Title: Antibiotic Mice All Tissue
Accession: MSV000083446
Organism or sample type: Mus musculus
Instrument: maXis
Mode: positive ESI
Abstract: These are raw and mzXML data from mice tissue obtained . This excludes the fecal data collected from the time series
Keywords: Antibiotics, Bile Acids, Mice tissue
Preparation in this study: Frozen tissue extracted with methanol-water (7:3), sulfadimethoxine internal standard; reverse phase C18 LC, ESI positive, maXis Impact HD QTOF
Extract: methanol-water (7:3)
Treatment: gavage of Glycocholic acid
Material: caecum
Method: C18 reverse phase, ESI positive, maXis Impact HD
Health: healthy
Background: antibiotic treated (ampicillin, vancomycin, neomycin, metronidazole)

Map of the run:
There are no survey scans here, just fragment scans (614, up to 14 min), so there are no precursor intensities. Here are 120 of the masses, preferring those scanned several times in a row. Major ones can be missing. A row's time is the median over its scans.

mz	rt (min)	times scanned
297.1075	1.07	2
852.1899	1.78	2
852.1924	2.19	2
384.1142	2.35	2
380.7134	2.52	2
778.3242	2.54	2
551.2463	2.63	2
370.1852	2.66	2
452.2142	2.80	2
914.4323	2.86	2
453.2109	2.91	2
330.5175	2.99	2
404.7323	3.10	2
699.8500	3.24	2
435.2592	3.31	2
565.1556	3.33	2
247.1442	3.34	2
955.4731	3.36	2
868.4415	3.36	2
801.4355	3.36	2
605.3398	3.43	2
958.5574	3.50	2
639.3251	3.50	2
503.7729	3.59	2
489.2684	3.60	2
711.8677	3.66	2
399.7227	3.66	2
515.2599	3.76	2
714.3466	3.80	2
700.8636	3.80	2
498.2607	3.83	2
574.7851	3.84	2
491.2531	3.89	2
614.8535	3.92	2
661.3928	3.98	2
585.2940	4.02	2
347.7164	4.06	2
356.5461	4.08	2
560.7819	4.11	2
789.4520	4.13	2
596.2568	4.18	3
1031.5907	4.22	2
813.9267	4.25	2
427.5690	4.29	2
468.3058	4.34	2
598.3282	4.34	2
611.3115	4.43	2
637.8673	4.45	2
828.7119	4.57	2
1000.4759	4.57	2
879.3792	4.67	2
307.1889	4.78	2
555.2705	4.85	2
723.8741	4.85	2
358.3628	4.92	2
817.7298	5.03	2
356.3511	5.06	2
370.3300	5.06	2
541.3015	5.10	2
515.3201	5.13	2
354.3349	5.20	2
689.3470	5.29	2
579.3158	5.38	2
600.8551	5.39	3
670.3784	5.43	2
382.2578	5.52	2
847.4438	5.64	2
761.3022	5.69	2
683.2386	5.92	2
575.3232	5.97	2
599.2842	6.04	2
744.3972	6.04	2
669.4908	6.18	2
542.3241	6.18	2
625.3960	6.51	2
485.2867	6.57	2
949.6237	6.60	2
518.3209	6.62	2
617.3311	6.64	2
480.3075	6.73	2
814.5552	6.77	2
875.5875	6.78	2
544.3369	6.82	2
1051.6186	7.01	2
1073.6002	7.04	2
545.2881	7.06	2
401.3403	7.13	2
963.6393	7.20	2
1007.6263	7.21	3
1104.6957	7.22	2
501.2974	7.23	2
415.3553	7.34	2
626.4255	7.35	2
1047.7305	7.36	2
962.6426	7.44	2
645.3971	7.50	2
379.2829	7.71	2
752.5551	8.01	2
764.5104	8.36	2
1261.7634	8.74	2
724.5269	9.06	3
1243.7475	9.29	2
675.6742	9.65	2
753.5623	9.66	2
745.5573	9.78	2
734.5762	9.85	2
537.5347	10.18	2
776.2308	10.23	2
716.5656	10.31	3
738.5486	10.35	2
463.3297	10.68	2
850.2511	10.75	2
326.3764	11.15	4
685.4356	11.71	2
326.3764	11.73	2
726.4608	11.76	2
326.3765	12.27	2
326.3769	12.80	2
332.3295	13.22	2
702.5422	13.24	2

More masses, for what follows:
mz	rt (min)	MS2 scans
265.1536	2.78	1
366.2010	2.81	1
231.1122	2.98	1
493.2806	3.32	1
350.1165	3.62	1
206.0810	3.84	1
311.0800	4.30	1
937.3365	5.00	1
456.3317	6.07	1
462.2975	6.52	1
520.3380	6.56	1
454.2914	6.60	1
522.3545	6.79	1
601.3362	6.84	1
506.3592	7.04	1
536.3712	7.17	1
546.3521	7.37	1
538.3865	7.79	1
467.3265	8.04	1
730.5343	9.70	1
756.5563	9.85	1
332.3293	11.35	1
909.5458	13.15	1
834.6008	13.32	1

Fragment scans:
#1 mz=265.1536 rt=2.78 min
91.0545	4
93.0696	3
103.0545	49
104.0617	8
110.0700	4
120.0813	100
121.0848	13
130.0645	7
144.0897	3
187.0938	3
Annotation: Tentatively Phenylalanylvaline, CC(C)C(NC(=O)C(N)Cc1ccccc1)C(=O)O or a related isomer (C14H20N2O3, [M+H]+).
Peak formulas, by exact mass: m/z 103.0545 C8H7+; m/z 120.0813 C8H10N+; m/z 130.0645 C9H8N+

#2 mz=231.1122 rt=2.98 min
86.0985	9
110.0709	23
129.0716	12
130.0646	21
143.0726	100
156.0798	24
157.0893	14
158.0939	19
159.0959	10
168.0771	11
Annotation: Tentatively Tetrahydroharman-3-carboxylic acid, CC1NC(C(=O)O)Cc2c1[nH]c1ccccc21 (C13H14N2O2, [M+H]+). Class: Harmala alkaloids. This scan alone may not settle the call.
Peak formulas, by exact mass: m/z 130.0646 C9H8N+; m/z 143.0726 C10H9N+•; m/z 157.0893 C11H11N+•
Chance of each structure for C13H14N2O2 [M+H]+: Tetrahydroharman-3-carboxylic acid, CC1NC(C(=O)O)Cc2c1[nH]c1ccccc21, p=0.68; CC1c2c([nH]c3ccccc23)CNC1C(=O)O, p=0.03; something else, p=0.29

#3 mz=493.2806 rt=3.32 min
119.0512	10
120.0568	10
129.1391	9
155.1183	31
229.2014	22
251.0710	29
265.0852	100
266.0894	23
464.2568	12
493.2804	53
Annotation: Tentatively O=C1C2c3cc(ccc3OC2c2ccc(O)cc2)C2CC(O)=NCCCN1CCCCNCCCN2 or a related isomer (C28H36N4O4, [M+H]+).
Peak formulas, by exact mass: m/z 120.0568 C8H8O+•; m/z 129.1391 C7H17N2+; m/z 155.1183 C8H15N2O+; m/z 229.2014 C11H25N4O+; m/z 251.0710 C16H11O3+; m/z 265.0852 C17H13O3+; m/z 464.2568 C27H34N3O4+ loss of CH3N; m/z 493.2804 C28H37N4O4+ precursor
Chance of each structure for C28H36N4O4 [M+H]+: O=C1C2c3cc(ccc3OC2c2ccc(O)cc2)C2CC(O)=NCCCN1CCCCNCCCN2, p=0.35; O=C1CC2NCCCNCCCCN(CCCN1)C(=O)C=Cc1ccc(O)c(c1)Oc1ccc2cc1, p=0.12; O=C1CC2NCCCNCCCCN(CCCN1)C(=O)C1c3c(cccc32)OC1c1ccc(O)cc1, p=0.11; O=C1CC2NCCCCNCCCN(CCCN1)C(=O)C1c3cc2ccc3OC1c1ccc(O)cc1, p=0.06; something else, p=0.36

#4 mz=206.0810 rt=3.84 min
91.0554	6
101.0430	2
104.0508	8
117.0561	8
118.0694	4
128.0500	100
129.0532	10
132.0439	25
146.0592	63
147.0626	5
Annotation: Tentatively Methyl oxindole-3-acetate, COC(=O)CC1C(=O)Nc2ccccc21 (C11H11NO3, [M+H]+). Class: Indoles and derivatives.
Peak formulas, by exact mass: m/z 128.0500 C9H6N+ loss of C2H6O3; m/z 132.0439 C8H6NO+ loss of C3H6O2; m/z 146.0592 C9H8NO+ loss of C2H4O2
Chance of each structure for C11H11NO3 [M+H]+: Methyl oxindole-3-acetate, COC(=O)CC1C(=O)Nc2ccccc21, p=0.67; 2-(4-oxo-2,3-dihydro-1H-quinolin-2-yl)acetic acid, O=C(O)CC1CC(=O)c2ccccc2N1, p=0.04; something else, p=0.29

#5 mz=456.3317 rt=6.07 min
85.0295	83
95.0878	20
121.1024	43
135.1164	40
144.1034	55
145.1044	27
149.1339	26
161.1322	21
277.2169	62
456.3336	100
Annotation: Level 3: CAR 18:2;O2 | C25H45NO6 | [M+H]+.
Peak formulas, by exact mass: m/z 135.1164 C10H15+; m/z 161.1322 C12H17+; m/z 277.2169 C18H29O2+; m/z 456.3336 C25H46NO6+ precursor

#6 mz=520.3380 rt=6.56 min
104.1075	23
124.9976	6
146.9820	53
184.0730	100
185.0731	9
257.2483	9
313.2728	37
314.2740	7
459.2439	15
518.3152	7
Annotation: A weak lead: LPC 18:2, C26H50NO7P, [M+H]+.
Peak formulas, by exact mass: m/z 104.1075 C5H14NO+; m/z 184.0730 C5H15NO4P+; m/z 257.2483 C16H33O2+; m/z 313.2728 C19H37O3+

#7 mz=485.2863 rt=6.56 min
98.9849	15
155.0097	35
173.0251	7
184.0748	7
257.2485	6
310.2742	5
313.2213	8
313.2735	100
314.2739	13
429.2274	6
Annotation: Probably LPG 16:0, C22H45O9P, as [M+H]+.
Peak formulas, by exact mass: m/z 98.9849 H4O4P+; m/z 155.0097 C3H8O5P+; m/z 257.2485 C16H33O2+; m/z 313.2735 C19H37O3+

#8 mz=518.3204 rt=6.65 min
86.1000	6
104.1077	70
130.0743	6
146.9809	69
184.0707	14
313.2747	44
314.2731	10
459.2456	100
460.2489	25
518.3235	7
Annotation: [M+Na]+ of C24H50NO7P. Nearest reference: LPC 16:0; the fit is partial.
Peak formulas, by exact mass: m/z 104.1077 C5H14NO+; m/z 146.9809 C2H5NaO4P+; m/z 313.2747 C19H37O3+; m/z 459.2456 C21H41NaO7P+ loss of C3H9N; m/z 518.3235 C24H50NNaO7P+ precursor

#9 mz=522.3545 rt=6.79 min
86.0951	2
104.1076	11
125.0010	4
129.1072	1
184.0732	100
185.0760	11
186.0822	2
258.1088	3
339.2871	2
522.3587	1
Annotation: Level 3: LPC 18:1 | C26H52NO7P | [M+H]+.
Peak formulas, by exact mass: m/z 104.1076 C5H14NO+; m/z 184.0732 C5H15NO4P+; m/z 522.3587 C26H53NO7P+ precursor

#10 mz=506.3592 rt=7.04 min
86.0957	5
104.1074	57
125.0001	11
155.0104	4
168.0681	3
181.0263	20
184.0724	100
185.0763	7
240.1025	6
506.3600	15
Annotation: A weak lead: LPC O-18:2, C26H52NO6P, [M+H]+.
Peak formulas, by exact mass: m/z 86.0957 C5H12N+; m/z 104.1074 C5H14NO+; m/z 125.0001 C2H6O4P+; m/z 155.0104 C3H8O5P+; m/z 181.0263 C5H10O5P+; m/z 184.0724 C5H15NO4P+; m/z 506.3600 C26H53NO6P+ precursor

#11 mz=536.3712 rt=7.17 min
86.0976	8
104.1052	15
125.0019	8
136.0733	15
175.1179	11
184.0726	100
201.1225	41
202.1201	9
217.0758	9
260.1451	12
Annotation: Probably LPC 19:1, C27H54NO7P, as [M+H]+.
Peak formulas, by exact mass: m/z 184.0726 C5H15NO4P+

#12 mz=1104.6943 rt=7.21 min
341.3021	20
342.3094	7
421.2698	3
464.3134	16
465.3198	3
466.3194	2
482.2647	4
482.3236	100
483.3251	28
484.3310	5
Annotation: Probably LPC 20:4, C28H50NO7P, as [2M+NH4]+. Another ion of the same compound would help confirm this.

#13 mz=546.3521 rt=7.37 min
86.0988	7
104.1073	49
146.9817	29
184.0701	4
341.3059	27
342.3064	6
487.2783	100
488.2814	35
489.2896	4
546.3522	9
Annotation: [M+Na]+ of LPC 18:0, C26H54NO7P; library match, given at the level the spectrum supports.
Peak formulas, by exact mass: m/z 104.1073 C5H14NO+; m/z 146.9817 C2H5NaO4P+; m/z 341.3059 C21H41O3+; m/z 487.2783 C23H45NaO7P+ loss of C3H9N; m/z 546.3522 C26H54NNaO7P+ precursor

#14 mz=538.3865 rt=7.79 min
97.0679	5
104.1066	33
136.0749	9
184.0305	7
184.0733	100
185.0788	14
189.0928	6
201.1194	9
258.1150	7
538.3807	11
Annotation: Fragments are those of a lysophosphatidylcholine. Mass fits LPC 19:0, C27H56NO7P, as [M+H]+.
Peak formulas, by exact mass: m/z 104.1066 C5H14NO+; m/z 136.0749 C8H10NO+; m/z 184.0733 C5H15NO4P+; m/z 538.3807 C27H57NO7P+ precursor

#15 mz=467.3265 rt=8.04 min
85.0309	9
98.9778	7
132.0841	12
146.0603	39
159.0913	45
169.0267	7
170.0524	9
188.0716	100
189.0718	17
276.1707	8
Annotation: A weak lead: FA 18:2 amide of tryptophan, C29H42N2O3, [M+H]+. This scan alone may not settle the call.
Peak formulas, by exact mass: m/z 146.0603 C9H8NO+; m/z 159.0913 C10H11N2+; m/z 188.0716 C11H10NO2+

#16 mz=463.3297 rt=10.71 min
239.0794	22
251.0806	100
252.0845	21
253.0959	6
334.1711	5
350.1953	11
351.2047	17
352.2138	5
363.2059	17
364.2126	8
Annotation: Tentatively 1,4-bis(octylamino)anthracene-9,10-dione, CCCCCCCCNc1ccc(NCCCCCCCC)c2c1C(=O)c1ccccc1C2=O or a related isomer (C30H42N2O2, [M+H]+).
Peak formulas, by exact mass: m/z 251.0806 C15H11N2O2+; m/z 253.0959 C15H13N2O2+; m/z 351.2047 C22H27N2O2+; m/z 363.2059 C23H27N2O2+
Chance of each structure for C30H42N2O2 [M+H]+: 1,4-bis(octylamino)anthracene-9,10-dione, CCCCCCCCNc1ccc(NCCCCCCCC)c2c1C(=O)c1ccccc1C2=O, p=0.26; 1,4-bis(2-ethylhexylamino)anthracene-9,10-dione, CCCCC(CC)CNc1ccc(NCC(CC)CCCC)c2c1C(=O)c1ccccc1C2=O, p=0.26; something else, p=0.48

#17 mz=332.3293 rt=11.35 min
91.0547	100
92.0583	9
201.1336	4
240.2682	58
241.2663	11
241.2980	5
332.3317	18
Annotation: [M]+ of C23H42N: Benzyl-dimethyl-tetradecylammonium, CCCCCCCCCCCCCC[N+](C)(C)Cc1ccccc1, or an isomer much like it.
Peak formulas, by exact mass: m/z 91.0547 C7H7+; m/z 240.2682 C16H34N+ loss of C7H8; m/z 332.3317 C23H42N+ precursor
Chance of each structure for C23H42N [M]+: Benzyl-dimethyl-tetradecylammonium, CCCCCCCCCCCCCC[N+](C)(C)Cc1ccccc1, p=0.48; something else, p=0.52

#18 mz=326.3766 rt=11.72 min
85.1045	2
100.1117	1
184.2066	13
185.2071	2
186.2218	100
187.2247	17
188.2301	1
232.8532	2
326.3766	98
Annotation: Tentatively Didecyl-dimethylammonium, CCCCCCCCCC[N+](C)(C)CCCCCCCCCC or a related isomer (C22H48N, [M]+). Class: Organonitrogen compounds.
Peak formulas, by exact mass: m/z 184.2066 C12H26N+; m/z 186.2218 C12H28N+; m/z 326.3766 C22H48N+ precursor

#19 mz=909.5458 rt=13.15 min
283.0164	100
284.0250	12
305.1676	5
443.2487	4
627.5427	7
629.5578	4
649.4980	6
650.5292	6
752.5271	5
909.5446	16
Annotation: A weak lead: PI 38:4, C47H83O13P, [M+Na]+.
Peak formulas, by exact mass: m/z 627.5427 C36H77NaO4P+; m/z 909.5446 C47H83NaO13P+ precursor

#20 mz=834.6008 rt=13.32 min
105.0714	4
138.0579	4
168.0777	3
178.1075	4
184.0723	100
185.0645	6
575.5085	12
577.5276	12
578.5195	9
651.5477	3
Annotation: phosphatidylcholine; PC 40:6; C48H84NO8P; [M+H]+.
Peak formulas, by exact mass: m/z 184.0723 C5H15NO4P+

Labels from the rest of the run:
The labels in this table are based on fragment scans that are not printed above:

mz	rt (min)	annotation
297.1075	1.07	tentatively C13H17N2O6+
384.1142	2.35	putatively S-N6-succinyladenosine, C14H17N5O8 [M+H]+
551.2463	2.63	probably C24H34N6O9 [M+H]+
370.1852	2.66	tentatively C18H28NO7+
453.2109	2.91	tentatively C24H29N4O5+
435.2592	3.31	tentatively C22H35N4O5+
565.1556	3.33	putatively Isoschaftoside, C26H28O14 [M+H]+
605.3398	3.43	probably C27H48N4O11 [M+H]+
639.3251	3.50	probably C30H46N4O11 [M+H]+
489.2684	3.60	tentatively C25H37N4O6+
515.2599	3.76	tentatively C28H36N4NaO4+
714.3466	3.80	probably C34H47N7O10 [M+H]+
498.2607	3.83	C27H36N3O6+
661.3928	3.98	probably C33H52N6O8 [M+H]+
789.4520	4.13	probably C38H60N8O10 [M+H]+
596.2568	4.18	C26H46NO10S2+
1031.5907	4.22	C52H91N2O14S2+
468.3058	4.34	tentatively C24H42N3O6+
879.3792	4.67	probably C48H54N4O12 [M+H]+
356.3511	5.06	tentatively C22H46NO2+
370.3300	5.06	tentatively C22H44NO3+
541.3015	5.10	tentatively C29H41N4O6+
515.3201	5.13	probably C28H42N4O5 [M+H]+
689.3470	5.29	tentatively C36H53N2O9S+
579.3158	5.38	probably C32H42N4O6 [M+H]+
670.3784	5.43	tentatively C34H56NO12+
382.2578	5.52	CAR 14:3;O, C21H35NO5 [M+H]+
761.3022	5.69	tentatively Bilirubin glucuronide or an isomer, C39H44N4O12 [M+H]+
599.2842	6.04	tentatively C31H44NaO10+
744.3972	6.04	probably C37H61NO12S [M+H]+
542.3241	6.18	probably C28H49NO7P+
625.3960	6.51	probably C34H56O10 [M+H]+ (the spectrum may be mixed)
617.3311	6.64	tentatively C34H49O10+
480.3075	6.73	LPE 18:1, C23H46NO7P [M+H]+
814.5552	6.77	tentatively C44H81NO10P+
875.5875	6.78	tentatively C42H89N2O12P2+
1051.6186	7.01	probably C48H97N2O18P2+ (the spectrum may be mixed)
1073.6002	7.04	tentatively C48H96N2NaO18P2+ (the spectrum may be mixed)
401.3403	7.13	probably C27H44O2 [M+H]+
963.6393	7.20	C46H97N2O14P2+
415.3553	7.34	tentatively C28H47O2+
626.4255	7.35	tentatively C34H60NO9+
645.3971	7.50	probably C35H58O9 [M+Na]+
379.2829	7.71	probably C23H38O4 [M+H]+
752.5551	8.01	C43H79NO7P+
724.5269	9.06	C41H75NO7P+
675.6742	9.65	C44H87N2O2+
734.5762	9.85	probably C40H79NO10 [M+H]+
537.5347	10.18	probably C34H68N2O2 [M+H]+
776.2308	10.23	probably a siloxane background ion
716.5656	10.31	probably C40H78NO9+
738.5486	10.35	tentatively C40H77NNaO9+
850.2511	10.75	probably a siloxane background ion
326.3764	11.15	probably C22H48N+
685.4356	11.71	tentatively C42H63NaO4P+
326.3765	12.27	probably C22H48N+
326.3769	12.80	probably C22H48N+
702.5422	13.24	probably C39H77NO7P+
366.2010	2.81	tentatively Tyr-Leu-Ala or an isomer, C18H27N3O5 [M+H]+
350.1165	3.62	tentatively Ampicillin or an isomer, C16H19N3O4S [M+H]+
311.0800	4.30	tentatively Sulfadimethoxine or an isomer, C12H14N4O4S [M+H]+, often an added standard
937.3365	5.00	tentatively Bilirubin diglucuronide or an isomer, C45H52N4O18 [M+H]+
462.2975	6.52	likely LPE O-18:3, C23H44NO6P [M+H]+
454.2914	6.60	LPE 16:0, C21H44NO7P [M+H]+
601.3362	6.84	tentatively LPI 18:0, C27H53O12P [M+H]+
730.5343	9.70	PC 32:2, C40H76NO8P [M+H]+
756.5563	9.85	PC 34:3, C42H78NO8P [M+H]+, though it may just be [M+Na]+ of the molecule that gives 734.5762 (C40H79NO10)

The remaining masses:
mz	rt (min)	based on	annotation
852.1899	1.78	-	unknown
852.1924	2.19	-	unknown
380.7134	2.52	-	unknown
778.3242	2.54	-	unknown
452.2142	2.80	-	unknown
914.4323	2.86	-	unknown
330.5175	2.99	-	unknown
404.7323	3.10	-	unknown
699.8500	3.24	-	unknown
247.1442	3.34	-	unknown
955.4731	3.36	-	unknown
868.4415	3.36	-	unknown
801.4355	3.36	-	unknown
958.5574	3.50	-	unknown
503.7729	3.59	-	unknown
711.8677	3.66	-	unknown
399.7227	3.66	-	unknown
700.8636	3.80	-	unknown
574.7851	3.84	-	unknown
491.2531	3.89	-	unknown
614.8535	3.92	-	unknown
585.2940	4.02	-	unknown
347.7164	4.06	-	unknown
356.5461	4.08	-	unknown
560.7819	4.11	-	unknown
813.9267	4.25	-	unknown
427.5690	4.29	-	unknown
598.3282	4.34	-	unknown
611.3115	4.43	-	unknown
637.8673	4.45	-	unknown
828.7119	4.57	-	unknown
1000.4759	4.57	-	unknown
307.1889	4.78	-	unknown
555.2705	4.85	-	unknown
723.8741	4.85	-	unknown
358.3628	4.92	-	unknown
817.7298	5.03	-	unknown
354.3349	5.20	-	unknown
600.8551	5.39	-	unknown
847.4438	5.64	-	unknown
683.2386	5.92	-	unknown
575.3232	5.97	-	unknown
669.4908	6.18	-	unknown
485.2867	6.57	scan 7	likely LPG 16:0, C22H45O9P [M+H]+
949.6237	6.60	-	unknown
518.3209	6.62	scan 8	tentatively LPC 16:0 or an isomer, C24H50NO7P [M+Na]+
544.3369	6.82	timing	probably [M+Na]+ of the molecule that gives 522.3545 (LPC 18:1)
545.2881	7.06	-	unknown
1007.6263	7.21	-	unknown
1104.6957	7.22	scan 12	likely LPC 20:4, C28H50NO7P [2M+NH4]+
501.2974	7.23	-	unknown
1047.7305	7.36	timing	probably [2M+H]+ of the molecule that gives 546.3521 (putatively LPC 18:0)
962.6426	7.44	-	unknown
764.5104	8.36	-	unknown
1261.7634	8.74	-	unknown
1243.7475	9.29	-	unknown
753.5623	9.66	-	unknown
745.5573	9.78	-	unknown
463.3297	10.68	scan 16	tentatively 1,4-bis(octylamino)anthracene-9,10-dione or an isomer, C30H42N2O2 [M+H]+, usually a lab contaminant
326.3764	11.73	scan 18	tentatively Didecyl-dimethylammonium or an isomer, C22H48N [M]+, usually a lab contaminant
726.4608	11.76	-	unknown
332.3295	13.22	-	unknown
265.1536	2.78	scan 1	tentatively Phenylalanylvaline or an isomer, C14H20N2O3 [M+H]+
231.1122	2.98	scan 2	tentatively Tetrahydroharman-3-carboxylic acid, C13H14N2O2 [M+H]+
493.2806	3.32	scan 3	tentatively O=C1C2c3cc(ccc3OC2c2ccc(O)cc2)C2CC(O)=NCCCN1CCCCNCCCN2 or an isomer, C28H36N4O4 [M+H]+
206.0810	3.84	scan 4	tentatively Methyl oxindole-3-acetate, C11H11NO3 [M+H]+
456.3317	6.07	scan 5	CAR 18:2;O2, C25H45NO6 [M+H]+
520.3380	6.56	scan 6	tentatively LPC 18:2, C26H50NO7P [M+H]+
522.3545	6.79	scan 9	LPC 18:1, C26H52NO7P [M+H]+
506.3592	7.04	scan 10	tentatively LPC O-18:2, C26H52NO6P [M+H]+
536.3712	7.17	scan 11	likely LPC 19:1, C27H54NO7P [M+H]+
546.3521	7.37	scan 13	putatively LPC 18:0, C26H54NO7P [M+Na]+
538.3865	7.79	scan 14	LPC 19:0, C27H56NO7P [M+H]+
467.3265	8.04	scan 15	tentatively FA 18:2 amide of tryptophan, C29H42N2O3 [M+H]+
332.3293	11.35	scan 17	Benzyl-dimethyl-tetradecylammonium or an isomer, C23H42N [M]+, usually a lab contaminant
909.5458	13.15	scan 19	tentatively PI 38:4, C47H83O13P [M+Na]+
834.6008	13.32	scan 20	PC 40:6, C48H84NO8P [M+H]+

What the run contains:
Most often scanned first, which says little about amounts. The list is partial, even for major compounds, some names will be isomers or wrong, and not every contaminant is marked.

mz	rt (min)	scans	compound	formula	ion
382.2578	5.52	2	CAR 14:3;O	C21H35NO5	[M+H]+
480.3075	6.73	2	LPE 18:1	C23H46NO7P	[M+H]+
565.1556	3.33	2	putatively Isoschaftoside	C26H28O14	[M+H]+
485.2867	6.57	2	likely LPG 16:0	C22H45O9P	[M+H]+
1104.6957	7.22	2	likely LPC 20:4	C28H50NO7P	[2M+NH4]+
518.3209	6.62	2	tentatively LPC 16:0 or an isomer	C24H50NO7P	[M+Na]+
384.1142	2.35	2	putatively S-N6-succinyladenosine	C14H17N5O8	[M+H]+
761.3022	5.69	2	tentatively Bilirubin glucuronide or an isomer	C39H44N4O12	[M+H]+
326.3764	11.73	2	tentatively Didecyl-dimethylammonium or an isomer, usually a lab contaminant	C22H48N	[M]+
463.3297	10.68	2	tentatively 1,4-bis(octylamino)anthracene-9,10-dione or an isomer, usually a lab contaminant	C30H42N2O2	[M+H]+
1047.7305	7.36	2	putatively LPC 18:0	C26H54NO7P	probably [2M+H]+
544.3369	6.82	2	LPC 18:1	C26H52NO7P	probably [M+Na]+
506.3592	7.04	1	tentatively LPC O-18:2	C26H52NO6P	[M+H]+
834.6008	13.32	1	PC 40:6	C48H84NO8P	[M+H]+
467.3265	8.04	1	tentatively FA 18:2 amide of tryptophan	C29H42N2O3	[M+H]+
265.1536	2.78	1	tentatively Phenylalanylvaline or an isomer	C14H20N2O3	[M+H]+
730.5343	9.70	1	PC 32:2	C40H76NO8P	[M+H]+
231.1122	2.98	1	tentatively Tetrahydroharman-3-carboxylic acid	C13H14N2O2	[M+H]+
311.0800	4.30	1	tentatively Sulfadimethoxine or an isomer, often an added standard	C12H14N4O4S	[M+H]+
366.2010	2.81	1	tentatively Tyr-Leu-Ala or an isomer	C18H27N3O5	[M+H]+
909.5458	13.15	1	tentatively PI 38:4	C47H83O13P	[M+Na]+
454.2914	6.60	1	LPE 16:0	C21H44NO7P	[M+H]+
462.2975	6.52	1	likely LPE O-18:3	C23H44NO6P	[M+H]+
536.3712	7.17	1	likely LPC 19:1	C27H54NO7P	[M+H]+
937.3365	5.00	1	tentatively Bilirubin diglucuronide or an isomer	C45H52N4O18	[M+H]+
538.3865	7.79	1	LPC 19:0	C27H56NO7P	[M+H]+
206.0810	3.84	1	tentatively Methyl oxindole-3-acetate	C11H11NO3	[M+H]+
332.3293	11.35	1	Benzyl-dimethyl-tetradecylammonium or an isomer, usually a lab contaminant	C23H42N	[M]+
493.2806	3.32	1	tentatively O=C1C2c3cc(ccc3OC2c2ccc(O)cc2)C2CC(O)=NCCCN1CCCCNCCCN2 or an isomer	C28H36N4O4	[M+H]+
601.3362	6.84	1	tentatively LPI 18:0	C27H53O12P	[M+H]+
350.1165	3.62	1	tentatively Ampicillin or an isomer	C16H19N3O4S	[M+H]+
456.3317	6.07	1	CAR 18:2;O2	C25H45NO6	[M+H]+
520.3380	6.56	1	tentatively LPC 18:2	C26H50NO7P	[M+H]+